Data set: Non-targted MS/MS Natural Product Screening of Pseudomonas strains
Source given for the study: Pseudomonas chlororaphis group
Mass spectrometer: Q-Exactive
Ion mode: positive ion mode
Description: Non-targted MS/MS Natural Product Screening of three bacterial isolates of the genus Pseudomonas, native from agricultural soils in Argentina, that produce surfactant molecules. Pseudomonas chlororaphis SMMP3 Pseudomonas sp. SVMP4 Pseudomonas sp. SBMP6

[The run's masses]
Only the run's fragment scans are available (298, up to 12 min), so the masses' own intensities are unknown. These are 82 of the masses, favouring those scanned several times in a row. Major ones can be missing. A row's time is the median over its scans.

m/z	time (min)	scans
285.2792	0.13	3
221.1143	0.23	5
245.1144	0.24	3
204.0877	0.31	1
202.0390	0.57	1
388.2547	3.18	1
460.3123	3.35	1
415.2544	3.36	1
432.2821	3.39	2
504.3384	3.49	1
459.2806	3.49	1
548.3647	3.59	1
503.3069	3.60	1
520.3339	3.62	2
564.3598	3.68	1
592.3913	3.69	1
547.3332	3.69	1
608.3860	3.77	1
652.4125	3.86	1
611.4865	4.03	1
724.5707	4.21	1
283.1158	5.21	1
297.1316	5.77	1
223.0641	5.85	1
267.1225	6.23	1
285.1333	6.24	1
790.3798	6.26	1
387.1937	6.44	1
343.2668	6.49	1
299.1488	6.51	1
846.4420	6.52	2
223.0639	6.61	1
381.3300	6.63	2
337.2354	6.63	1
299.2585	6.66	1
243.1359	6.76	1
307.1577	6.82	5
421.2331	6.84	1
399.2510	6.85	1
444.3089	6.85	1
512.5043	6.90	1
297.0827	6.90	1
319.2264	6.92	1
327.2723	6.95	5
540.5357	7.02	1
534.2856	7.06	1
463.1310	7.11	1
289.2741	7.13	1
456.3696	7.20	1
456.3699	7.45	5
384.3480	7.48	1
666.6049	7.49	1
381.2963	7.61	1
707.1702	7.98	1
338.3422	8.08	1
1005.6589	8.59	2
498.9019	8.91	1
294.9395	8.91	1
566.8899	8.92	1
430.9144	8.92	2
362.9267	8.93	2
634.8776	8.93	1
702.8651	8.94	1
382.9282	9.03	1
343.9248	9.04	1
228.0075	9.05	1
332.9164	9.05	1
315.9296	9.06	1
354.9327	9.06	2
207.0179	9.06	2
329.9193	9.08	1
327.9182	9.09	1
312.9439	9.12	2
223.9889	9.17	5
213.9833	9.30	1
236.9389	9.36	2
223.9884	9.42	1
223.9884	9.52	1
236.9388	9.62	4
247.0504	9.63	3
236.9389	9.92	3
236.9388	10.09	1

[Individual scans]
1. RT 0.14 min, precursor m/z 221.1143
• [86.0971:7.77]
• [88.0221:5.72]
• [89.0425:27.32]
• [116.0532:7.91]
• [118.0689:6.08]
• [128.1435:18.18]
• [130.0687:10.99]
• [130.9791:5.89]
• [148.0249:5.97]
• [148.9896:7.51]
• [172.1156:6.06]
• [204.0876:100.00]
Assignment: [M+H]+ of C9H20N2S2; best candidate, uncertain: amino N,N-dibutylcarbamodithioate, CCCCN(CCCC)C(=S)SN.
Possible structures for C9H20N2S2 [M+H]+ (probability):
- amino N,N-dibutylcarbamodithioate, CCCCN(CCCC)C(=S)SN: 59%
- none of these: 41%
Assigned peaks:
- 204.0876: C9H18NS2+ (loss of NH3)
- 172.1156: C9H18NS+ (loss of H3NS)
- 148.0249: C5H10NS2+ (loss of C4H11N)
- 130.0687: C6H12NS+ (loss of C3H9NS)
- 128.1435: C8H18N+ (loss of CH3NS2)
- 118.0689: C5H12NS+
- 116.0532: C5H10NS+
- 89.0425: C4H9S+
- 88.0221: C3H6NS+
- 86.0971: C5H12N+

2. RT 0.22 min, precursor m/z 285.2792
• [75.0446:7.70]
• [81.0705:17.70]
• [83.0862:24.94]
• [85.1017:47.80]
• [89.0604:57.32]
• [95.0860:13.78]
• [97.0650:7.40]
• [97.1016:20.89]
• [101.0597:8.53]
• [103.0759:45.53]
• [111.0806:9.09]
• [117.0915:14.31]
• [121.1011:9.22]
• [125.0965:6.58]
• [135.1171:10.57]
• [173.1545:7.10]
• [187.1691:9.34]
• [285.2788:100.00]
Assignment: Tentatively stearic acid, CCCCCCCCCCCCCCCCCC(=O)O or a related isomer (C18H36O2, [M+H]+). Class: Fatty Acyls.
Assigned peaks:
- 285.2788: C18H37O2+ (precursor)
- 187.1691: C11H23O2+ (loss of C7H14)
- 173.1545: C10H21O2+
- 135.1171: C10H15+
- 125.0965: C8H13O+
- 121.1011: C9H13+
- 117.0915: C6H13O2+
- 111.0806: C7H11O+
- 103.0759: C5H11O2+
- 101.0597: C5H9O2+
- 97.1016: C7H13+
- 97.0650: C6H9O+
- 95.0860: C7H11+
- 85.1017: C6H13+
- 83.0862: C6H11+
- 81.0705: C6H9+
- 75.0446: C3H7O2+

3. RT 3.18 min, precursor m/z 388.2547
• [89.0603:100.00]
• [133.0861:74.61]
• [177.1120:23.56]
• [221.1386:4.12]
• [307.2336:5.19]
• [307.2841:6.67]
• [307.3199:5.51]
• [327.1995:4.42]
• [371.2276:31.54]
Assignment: C16H34O9, seen as [M+NH4]+; assigned to Octaethylene glycol, OCCOCCOCCOCCOCCOCCOCCOCCO. Class: Organooxygen compounds.
Possible structures for C16H34O9 [M+NH4]+ (probability):
- Octaethylene glycol, OCCOCCOCCOCCOCCOCCOCCOCCO: 91%
- none of these: 9%
Assigned peaks:
- 371.2276: C16H35O9+ (loss of NH3)
- 177.1120: C8H17O4+ (*CCOCCOCCOCCO)
- 133.0861: C6H13O3+ (*CCOCCOCCO)
- 89.0603: C4H9O2+ (*CCOCCO)

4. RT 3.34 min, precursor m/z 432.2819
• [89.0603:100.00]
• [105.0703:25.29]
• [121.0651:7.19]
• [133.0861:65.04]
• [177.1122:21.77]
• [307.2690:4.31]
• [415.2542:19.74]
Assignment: [M+NH4]+ of C18H38O10, probably Nonaethylene glycol, OCCOCCOCCOCCOCCOCCOCCOCCOCCO.
Possible structures for C18H38O10 [M+NH4]+ (probability):
- Nonaethylene glycol, OCCOCCOCCOCCOCCOCCOCCOCCOCCO: 86%
- none of these: 14%
Assigned peaks:
- 415.2542: C18H39O10+ (loss of NH3)
- 177.1122: C8H17O4+ (*CCOCCOCCOCCO)
- 133.0861: C6H13O3+ (*CCOCCOCCO)
- 121.0651: C8H9O+
- 105.0703: C8H9+
- 89.0603: C4H9O2+ (*CCOCCO)

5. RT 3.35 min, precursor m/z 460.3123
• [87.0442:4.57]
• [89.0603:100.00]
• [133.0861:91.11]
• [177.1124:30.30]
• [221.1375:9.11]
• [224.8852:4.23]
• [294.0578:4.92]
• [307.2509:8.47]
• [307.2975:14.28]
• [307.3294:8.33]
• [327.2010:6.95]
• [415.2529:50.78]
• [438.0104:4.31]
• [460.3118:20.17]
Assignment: [M+NH4]+ of C20H42O10; best candidate, uncertain: PEG-10EO, CCOCCOCCOCCOCCOCCOCCOCCOCCOCCO. Class: Organooxygen compounds.
Possible structures for C20H42O10 [M+NH4]+ (probability):
- PEG-10EO, CCOCCOCCOCCOCCOCCOCCOCCOCCOCCO: 53%
- none of these: 47%
Assigned peaks:
- 460.3118: C20H46NO10+ (precursor)
- 177.1124: C8H17O4+
- 133.0861: C6H13O3+
- 89.0603: C4H9O2+
- 87.0442: C4H7O2+

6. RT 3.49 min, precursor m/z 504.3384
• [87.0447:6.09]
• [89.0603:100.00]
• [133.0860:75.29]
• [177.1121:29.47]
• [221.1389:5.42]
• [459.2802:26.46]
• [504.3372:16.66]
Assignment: [M+NH4]+ of C22H46O11; best candidate, uncertain: CCOCCOCCOCCOCCOCCOCCOCCOCCOCCOCCO. Class: Organooxygen compounds.
Possible structures for C22H46O11 [M+NH4]+ (probability):
- CCOCCOCCOCCOCCOCCOCCOCCOCCOCCOCCO: 64%
- OCCOCCOCCOCCOCCCCOCCOCCOCCOCCOCCO: 3%
- none of these: 33%
Assigned peaks:
- 504.3372: C22H50NO11+ (precursor)
- 459.2802: C20H43O11+ (loss of C2H7N)
- 221.1389: C10H21O5+
- 177.1121: C8H17O4+
- 133.0860: C6H13O3+
- 89.0603: C4H9O2+
- 87.0447: C4H7O2+

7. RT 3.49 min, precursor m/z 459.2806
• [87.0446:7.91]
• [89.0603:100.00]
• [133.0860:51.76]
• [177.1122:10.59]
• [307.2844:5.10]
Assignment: C20H42O11, seen as [M+H]+; assigned to decaethylene glycol, OCCOCCOCCOCCOCCOCCOCCOCCOCCOCCO. Class: Organooxygen compounds.
Possible structures for C20H42O11 [M+H]+ (probability):
- decaethylene glycol, OCCOCCOCCOCCOCCOCCOCCOCCOCCOCCO: 91%
- none of these: 9%
Assigned peaks:
- 177.1122: C8H17O4+ (*CCOCCOCCOCCO)
- 133.0860: C6H13O3+ (*CCOCCOCCO)
- 89.0603: C4H9O2+ (*CCOCCO)
- 87.0446: C4H7O2+

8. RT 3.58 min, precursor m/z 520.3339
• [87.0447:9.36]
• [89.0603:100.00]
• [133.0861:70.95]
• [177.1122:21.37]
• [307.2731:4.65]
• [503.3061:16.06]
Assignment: Putatively undecaethylene glycol (C22H46O12, [M+NH4]+): OCCOCCOCCOCCOCCOCCOCCOCCOCCOCCOCCO No standard was run, so an isomer is possible.
Assigned peaks:
- 503.3061: C22H47O12+ (loss of NH3)
- 177.1122: C8H17O4+ (*CCOCCOCCOCCO)
- 133.0861: C6H13O3+ (*CCOCCOCCO)
- 89.0603: C4H9O2+ (*CCOCCO)
- 87.0447: C4H7O2+

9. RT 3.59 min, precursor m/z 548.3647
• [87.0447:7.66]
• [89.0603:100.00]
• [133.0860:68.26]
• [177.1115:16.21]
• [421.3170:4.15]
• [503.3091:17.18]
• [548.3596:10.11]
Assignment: Ion C24H54NO12+, likely [M+NH4]+ of C24H50O12; structure open. Class: Organooxygen compounds.
Possible structures for C24H50O12 [M+NH4]+ (probability):
- CCOCCOCCOCCOCCOCCOCCOCCOCCOCCOCCOCCO (in silico): 13%
- none of these: 87%
Assigned peaks:
- 548.3596: C24H54NO12+ (precursor)
- 503.3091: C22H47O12+ (loss of C2H7N)
- 421.3170: C22H45O7+
- 133.0860: C6H13O3+
- 89.0603: C4H9O2+
- 87.0447: C4H7O2+

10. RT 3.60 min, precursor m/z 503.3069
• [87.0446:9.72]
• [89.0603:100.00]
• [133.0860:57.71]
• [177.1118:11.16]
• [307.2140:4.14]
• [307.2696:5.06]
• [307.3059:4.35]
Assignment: Elutes with scan 8, and together they fit one molecule, C22H46O12, as [M+NH4]+ there and [M+H]+ here. C22H46O12, seen as [M+H]+; assigned to undecaethylene glycol, OCCOCCOCCOCCOCCOCCOCCOCCOCCOCCOCCO. Class: Organooxygen compounds.
Possible structures for C22H46O12 [M+H]+ (probability):
- undecaethylene glycol, OCCOCCOCCOCCOCCOCCOCCOCCOCCOCCOCCO: 94%
- none of these: 6%
Assigned peaks:
- 177.1118: C8H17O4+ (*CCOCCOCCOCCO)
- 133.0860: C6H13O3+ (*CCOCCOCCO)
- 89.0603: C4H9O2+ (*CCOCCO)
- 87.0446: C4H7O2+

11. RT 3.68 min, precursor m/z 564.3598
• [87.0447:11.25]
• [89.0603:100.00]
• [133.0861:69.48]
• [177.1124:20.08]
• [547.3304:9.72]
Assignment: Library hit: dodecaethylene glycol; C24H50O13; [M+NH4]+; OCCOCCOCCOCCOCCOCCOCCOCCOCCOCCOCCOCCO. Belongs to Organic oxygen compounds > Organooxygen compounds.
Assigned peaks:
- 177.1124: C8H17O4+ (*CCOCCOCCOCCO)
- 133.0861: C6H13O3+ (*CCOCCOCCO)
- 89.0603: C4H9O2+ (*CCOCCO)
- 87.0447: C4H7O2+

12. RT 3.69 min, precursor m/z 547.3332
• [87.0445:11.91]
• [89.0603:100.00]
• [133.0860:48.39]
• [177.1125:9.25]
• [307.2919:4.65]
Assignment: Appears at about the same time as scan 11, and the two masses fit one molecule, C24H50O13, as [M+NH4]+ there and [M+H]+ here. [M+H]+ of C24H50O13, probably dodecaethylene glycol, OCCOCCOCCOCCOCCOCCOCCOCCOCCOCCOCCOCCO. Class: Organooxygen compounds.
Possible structures for C24H50O13 [M+H]+ (probability):
- dodecaethylene glycol, OCCOCCOCCOCCOCCOCCOCCOCCOCCOCCOCCOCCO: 83%
- none of these: 17%
Assigned peaks:
- 177.1125: C8H17O4+ (*CCOCCOCCOCCO)
- 133.0860: C6H13O3+ (*CCOCCOCCO)
- 89.0603: C4H9O2+ (*CCOCCO)
- 87.0445: C4H7O2+

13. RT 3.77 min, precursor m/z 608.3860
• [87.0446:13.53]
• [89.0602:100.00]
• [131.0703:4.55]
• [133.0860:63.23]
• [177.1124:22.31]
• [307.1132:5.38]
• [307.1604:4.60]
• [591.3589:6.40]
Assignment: C26H54O14, [M+NH4]+: HO-PEG13-OH or an isomer (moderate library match). OCCOCCOCCOCCOCCOCCOCCOCCOCCOCCOCCOCCOCCO.
Assigned peaks:
- 177.1124: C8H17O4+
- 133.0860: C6H13O3+
- 89.0602: C4H9O2+
- 87.0446: C4H7O2+

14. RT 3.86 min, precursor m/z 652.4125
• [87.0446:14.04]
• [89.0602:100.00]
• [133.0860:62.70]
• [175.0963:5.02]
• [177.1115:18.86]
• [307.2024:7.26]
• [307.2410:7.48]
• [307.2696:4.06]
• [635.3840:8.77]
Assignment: Tentative: HO-PEG14-OH (C28H58O15, [M+NH4]+), OCCOCCOCCOCCOCCOCCOCCOCCOCCOCCOCCOCCOCCOCCO, or a close isomer.
Assigned peaks:
- 175.0963: C8H15O4+
- 133.0860: C6H13O3+
- 89.0602: C4H9O2+
- 87.0446: C4H7O2+

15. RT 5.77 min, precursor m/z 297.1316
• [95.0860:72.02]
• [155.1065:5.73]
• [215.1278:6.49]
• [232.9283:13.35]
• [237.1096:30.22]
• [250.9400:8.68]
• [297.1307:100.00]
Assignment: Ion C13H22NaO6+, likely [M+Na]+ of C13H22O6; structure open. Class: Carboxylic acids and derivatives.
Possible structures for C13H22O6 [M+Na]+ (probability):
- 2,2-bis(acetyloxymethyl)pentyl acetate, CCCC(COC(C)=O)(COC(C)=O)COC(C)=O: 14%
- 4,7-diacetyloxyheptyl acetate, CC(=O)OCCCC(CCCOC(C)=O)OC(C)=O: 6%
- (3,5-diacetyloxy-2,4-dimethylpentyl) acetate, CC(=O)OCC(C)C(OC(C)=O)C(C)COC(C)=O: 6%
- CCCCC(OC(C)=O)C(COC(C)=O)OC(C)=O (in silico): 6%
- none of these: 68%
Assigned peaks:
- 297.1307: C13H22NaO6+ (precursor)
- 237.1096: C11H18NaO4+ (loss of C2H4O2)
- 215.1278: C11H19O4+ (loss of C2H3NaO2)
- 155.1065: C9H15O2+
- 95.0860: C7H11+

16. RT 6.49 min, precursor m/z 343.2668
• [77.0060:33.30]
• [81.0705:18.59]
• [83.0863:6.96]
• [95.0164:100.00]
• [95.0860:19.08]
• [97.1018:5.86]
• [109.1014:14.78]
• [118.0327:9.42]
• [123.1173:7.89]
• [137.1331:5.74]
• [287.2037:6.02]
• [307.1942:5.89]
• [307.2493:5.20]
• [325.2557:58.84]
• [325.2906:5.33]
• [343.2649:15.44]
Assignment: Ion C20H39O2S+, likely [M+H]+ of C20H38O2S; structure open.
Possible structures for C20H38O2S [M+H]+ (probability):
- CCCCCC=CCC=CCCCCCCCCS(=O)CCO (in silico): 18%
- none of these: 82%
Assigned peaks:
- 343.2649: C20H39O2S+ (precursor)
- 287.2037: C16H31O2S+ (loss of C4H8)
- 137.1331: C10H17+
- 123.1173: C9H15+
- 109.1014: C8H13+
- 97.1018: C7H13+
- 95.0860: C7H11+
- 95.0164: C2H7O2S+
- 83.0863: C6H11+
- 81.0705: C6H9+
- 77.0060: C2H5OS+

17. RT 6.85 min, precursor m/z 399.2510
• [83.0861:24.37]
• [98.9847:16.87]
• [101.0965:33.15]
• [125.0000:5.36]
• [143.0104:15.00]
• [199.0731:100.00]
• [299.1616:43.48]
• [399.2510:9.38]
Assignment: Putatively Tri(butoxyethyl)phosphate (C18H39O7P, [M+H]+): CCCCOCCOP(=O)(OCCOCCCC)OCCOCCCC. Belongs to Organic phosphoric acids and derivatives.
Assigned peaks:
- 399.2510: C18H40O7P+ (precursor)
- 299.1616: C12H28O6P+ (*OP(=O)(OCCOCCCC)OCCOCCCC)
- 199.0731: C6H16O5P+
- 143.0104: C2H8O5P+
- 125.0000: C2H6O4P+
- 101.0965: C6H13O+ (*CCOCCCC)
- 98.9847: H4O4P+
- 83.0861: C6H11+

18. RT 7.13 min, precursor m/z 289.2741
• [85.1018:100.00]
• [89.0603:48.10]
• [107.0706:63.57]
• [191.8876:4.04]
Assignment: Ion C17H37O3+, likely [M+H]+ of C17H36O3; structure open.
Assigned peaks:
- 107.0706: C4H11O3+
- 85.1018: C6H13+

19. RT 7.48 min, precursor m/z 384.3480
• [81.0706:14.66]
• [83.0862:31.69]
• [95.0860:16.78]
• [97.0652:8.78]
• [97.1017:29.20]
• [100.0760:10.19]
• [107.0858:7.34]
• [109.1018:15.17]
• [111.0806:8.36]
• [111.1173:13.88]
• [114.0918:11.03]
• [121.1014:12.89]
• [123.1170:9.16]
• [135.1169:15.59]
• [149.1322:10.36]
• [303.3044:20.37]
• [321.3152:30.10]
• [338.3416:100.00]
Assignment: Ion C23H46NO3+, likely [M+H]+ of C23H45NO3; structure open.
Possible structures for C23H45NO3 [M+H]+ (probability):
- 23-amino-23-oxotricosanoic acid, NC(=O)CCCCCCCCCCCCCCCCCCCCCC(=O)O: 14%
- none of these: 86%
Assigned peaks:
- 338.3416: C22H44NO+ (loss of CH2O2)
- 321.3152: C22H41O+ (loss of CH5NO2)
- 303.3044: C22H39+
- 149.1322: C11H17+
- 135.1169: C10H15+
- 123.1170: C9H15+
- 121.1014: C9H13+
- 114.0918: C6H12NO+
- 111.1173: C8H15+
- 111.0806: C7H11O+
- 109.1018: C8H13+
- 107.0858: C8H11+
- 100.0760: C5H10NO+
- 97.1017: C7H13+
- 97.0652: C6H9O+
- 95.0860: C7H11+
- 83.0862: C6H11+
- 81.0706: C6H9+

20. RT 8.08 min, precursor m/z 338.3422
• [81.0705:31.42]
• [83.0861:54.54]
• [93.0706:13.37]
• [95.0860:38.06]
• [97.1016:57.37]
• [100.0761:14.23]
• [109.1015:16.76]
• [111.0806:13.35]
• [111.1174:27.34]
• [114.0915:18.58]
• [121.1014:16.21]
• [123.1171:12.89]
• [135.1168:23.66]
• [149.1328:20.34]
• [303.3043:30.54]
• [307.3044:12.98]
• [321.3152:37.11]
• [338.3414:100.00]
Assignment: Ion C22H44NO+, likely [M+H]+ of C22H43NO; structure open. Class: Fatty Acyls.
Assigned peaks:
- 338.3414: C22H44NO+ (precursor)
- 321.3152: C22H41O+ (loss of NH3)
- 149.1328: C11H17+
- 135.1168: C10H15+
- 123.1171: C9H15+
- 121.1014: C9H13+
- 114.0915: C6H12NO+
- 111.1174: C8H15+
- 111.0806: C7H11O+
- 109.1015: C8H13+
- 100.0761: C5H10NO+
- 97.1016: C7H13+
- 95.0860: C7H11+
- 93.0706: C7H9+
- 83.0861: C6H11+
- 81.0705: C6H9+

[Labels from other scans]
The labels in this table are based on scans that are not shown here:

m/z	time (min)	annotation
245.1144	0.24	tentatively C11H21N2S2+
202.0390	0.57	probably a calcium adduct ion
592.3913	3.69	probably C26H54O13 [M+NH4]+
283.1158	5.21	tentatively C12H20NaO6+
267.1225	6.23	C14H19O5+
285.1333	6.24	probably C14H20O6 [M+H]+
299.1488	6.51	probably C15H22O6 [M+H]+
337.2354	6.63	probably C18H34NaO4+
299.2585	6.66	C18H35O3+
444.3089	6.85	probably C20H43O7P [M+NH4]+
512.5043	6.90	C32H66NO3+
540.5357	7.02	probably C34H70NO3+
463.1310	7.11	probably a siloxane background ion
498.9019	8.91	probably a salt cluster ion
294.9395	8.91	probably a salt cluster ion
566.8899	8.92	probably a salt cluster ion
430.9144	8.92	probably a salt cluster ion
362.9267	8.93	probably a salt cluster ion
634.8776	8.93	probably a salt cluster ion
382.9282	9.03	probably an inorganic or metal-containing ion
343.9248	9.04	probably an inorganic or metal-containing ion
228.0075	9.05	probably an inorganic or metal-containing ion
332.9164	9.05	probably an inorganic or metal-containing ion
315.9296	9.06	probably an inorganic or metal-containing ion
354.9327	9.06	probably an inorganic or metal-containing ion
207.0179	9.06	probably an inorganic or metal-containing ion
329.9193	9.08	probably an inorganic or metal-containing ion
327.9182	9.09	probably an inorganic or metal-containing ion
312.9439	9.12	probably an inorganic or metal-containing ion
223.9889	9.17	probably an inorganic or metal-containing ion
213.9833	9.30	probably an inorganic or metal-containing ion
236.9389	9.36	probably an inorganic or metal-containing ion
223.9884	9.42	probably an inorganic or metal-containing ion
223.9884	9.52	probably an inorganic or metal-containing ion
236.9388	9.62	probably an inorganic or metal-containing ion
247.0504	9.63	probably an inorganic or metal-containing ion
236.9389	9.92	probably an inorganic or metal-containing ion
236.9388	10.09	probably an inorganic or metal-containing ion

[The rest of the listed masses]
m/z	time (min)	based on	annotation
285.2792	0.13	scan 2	tentatively stearic acid or an isomer, C18H36O2 [M+H]+
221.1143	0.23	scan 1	tentatively amino N,N-dibutylcarbamodithioate, C9H20N2S2 [M+H]+
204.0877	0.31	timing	probably [M+H-NH3]+ of the molecule that gives 221.1143 (tentatively amino N,N-dibutylcarbamodithioate)
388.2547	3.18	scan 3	Octaethylene glycol, C16H34O9 [M+NH4]+, usually a lab contaminant
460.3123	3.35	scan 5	tentatively PEG-10EO, C20H42O10 [M+NH4]+, usually a lab contaminant
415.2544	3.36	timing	probably [M+H]+ of the molecule that gives 432.2821 (likely Nonaethylene glycol), usually a lab contaminant
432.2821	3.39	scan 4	likely Nonaethylene glycol, C18H38O10 [M+NH4]+, usually a lab contaminant
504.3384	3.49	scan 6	tentatively CCOCCOCCOCCOCCOCCOCCOCCOCCOCCOCCO, C22H46O11 [M+NH4]+, usually a lab contaminant
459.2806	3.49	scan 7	decaethylene glycol, C20H42O11 [M+H]+, usually a lab contaminant
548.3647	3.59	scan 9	probably C24H50O12 [M+NH4]+
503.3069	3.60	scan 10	undecaethylene glycol, C22H46O12 [M+H]+, usually a lab contaminant
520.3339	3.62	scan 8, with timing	probably [M+NH4]+ of the molecule that gives 503.3069 (undecaethylene glycol), usually a lab contaminant
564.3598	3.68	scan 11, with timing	probably [M+NH4]+ of the molecule that gives 547.3332 (likely dodecaethylene glycol), usually a lab contaminant
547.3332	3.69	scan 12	likely dodecaethylene glycol, C24H50O13 [M+H]+, usually a lab contaminant
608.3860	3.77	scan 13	tentatively HO-PEG13-OH or an isomer, C26H54O14 [M+NH4]+, usually a lab contaminant
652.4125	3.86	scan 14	tentatively HO-PEG14-OH or an isomer, C28H58O15 [M+NH4]+, usually a lab contaminant
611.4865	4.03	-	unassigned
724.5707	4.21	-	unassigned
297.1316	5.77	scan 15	probably C13H22O6 [M+Na]+
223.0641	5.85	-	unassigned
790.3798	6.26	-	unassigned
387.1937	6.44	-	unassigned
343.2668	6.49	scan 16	probably C20H38O2S [M+H]+
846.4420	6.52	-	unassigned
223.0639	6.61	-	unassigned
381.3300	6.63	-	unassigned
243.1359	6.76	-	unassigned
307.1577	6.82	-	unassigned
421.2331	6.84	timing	probably [M+Na]+ of the molecule that gives 399.2510 (putatively Tri(butoxyethyl)phosphate), usually a lab contaminant
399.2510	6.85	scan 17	putatively Tri(butoxyethyl)phosphate, C18H39O7P [M+H]+, usually a lab contaminant
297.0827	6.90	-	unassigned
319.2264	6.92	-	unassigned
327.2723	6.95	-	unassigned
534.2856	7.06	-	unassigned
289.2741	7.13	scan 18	probably C17H36O3 [M+H]+
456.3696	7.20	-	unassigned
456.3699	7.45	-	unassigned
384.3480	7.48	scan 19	probably C23H45NO3 [M+H]+
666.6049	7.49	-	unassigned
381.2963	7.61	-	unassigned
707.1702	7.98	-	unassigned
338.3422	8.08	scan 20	probably C22H43NO [M+H]+
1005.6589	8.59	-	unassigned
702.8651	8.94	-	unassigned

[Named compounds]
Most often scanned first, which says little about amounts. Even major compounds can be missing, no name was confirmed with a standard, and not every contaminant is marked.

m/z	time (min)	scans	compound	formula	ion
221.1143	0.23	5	tentatively amino N,N-dibutylcarbamodithioate	C9H20N2S2	[M+H]+
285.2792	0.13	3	tentatively stearic acid or an isomer	C18H36O2	[M+H]+
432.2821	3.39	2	likely Nonaethylene glycol, usually a lab contaminant	C18H38O10	[M+NH4]+
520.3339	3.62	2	undecaethylene glycol, usually a lab contaminant	C22H46O12	probably [M+NH4]+
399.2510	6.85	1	putatively Tri(butoxyethyl)phosphate, usually a lab contaminant	C18H39O7P	[M+H]+
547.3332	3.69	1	likely dodecaethylene glycol, usually a lab contaminant	C24H50O13	[M+H]+
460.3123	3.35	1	tentatively PEG-10EO, usually a lab contaminant	C20H42O10	[M+NH4]+
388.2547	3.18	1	Octaethylene glycol, usually a lab contaminant	C16H34O9	[M+NH4]+
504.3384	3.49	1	tentatively CCOCCOCCOCCOCCOCCOCCOCCOCCOCCOCCO, usually a lab contaminant	C22H46O11	[M+NH4]+
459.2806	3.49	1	decaethylene glycol, usually a lab contaminant	C20H42O11	[M+H]+
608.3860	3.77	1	tentatively HO-PEG13-OH or an isomer, usually a lab contaminant	C26H54O14	[M+NH4]+
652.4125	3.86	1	tentatively HO-PEG14-OH or an isomer, usually a lab contaminant	C28H58O15	[M+NH4]+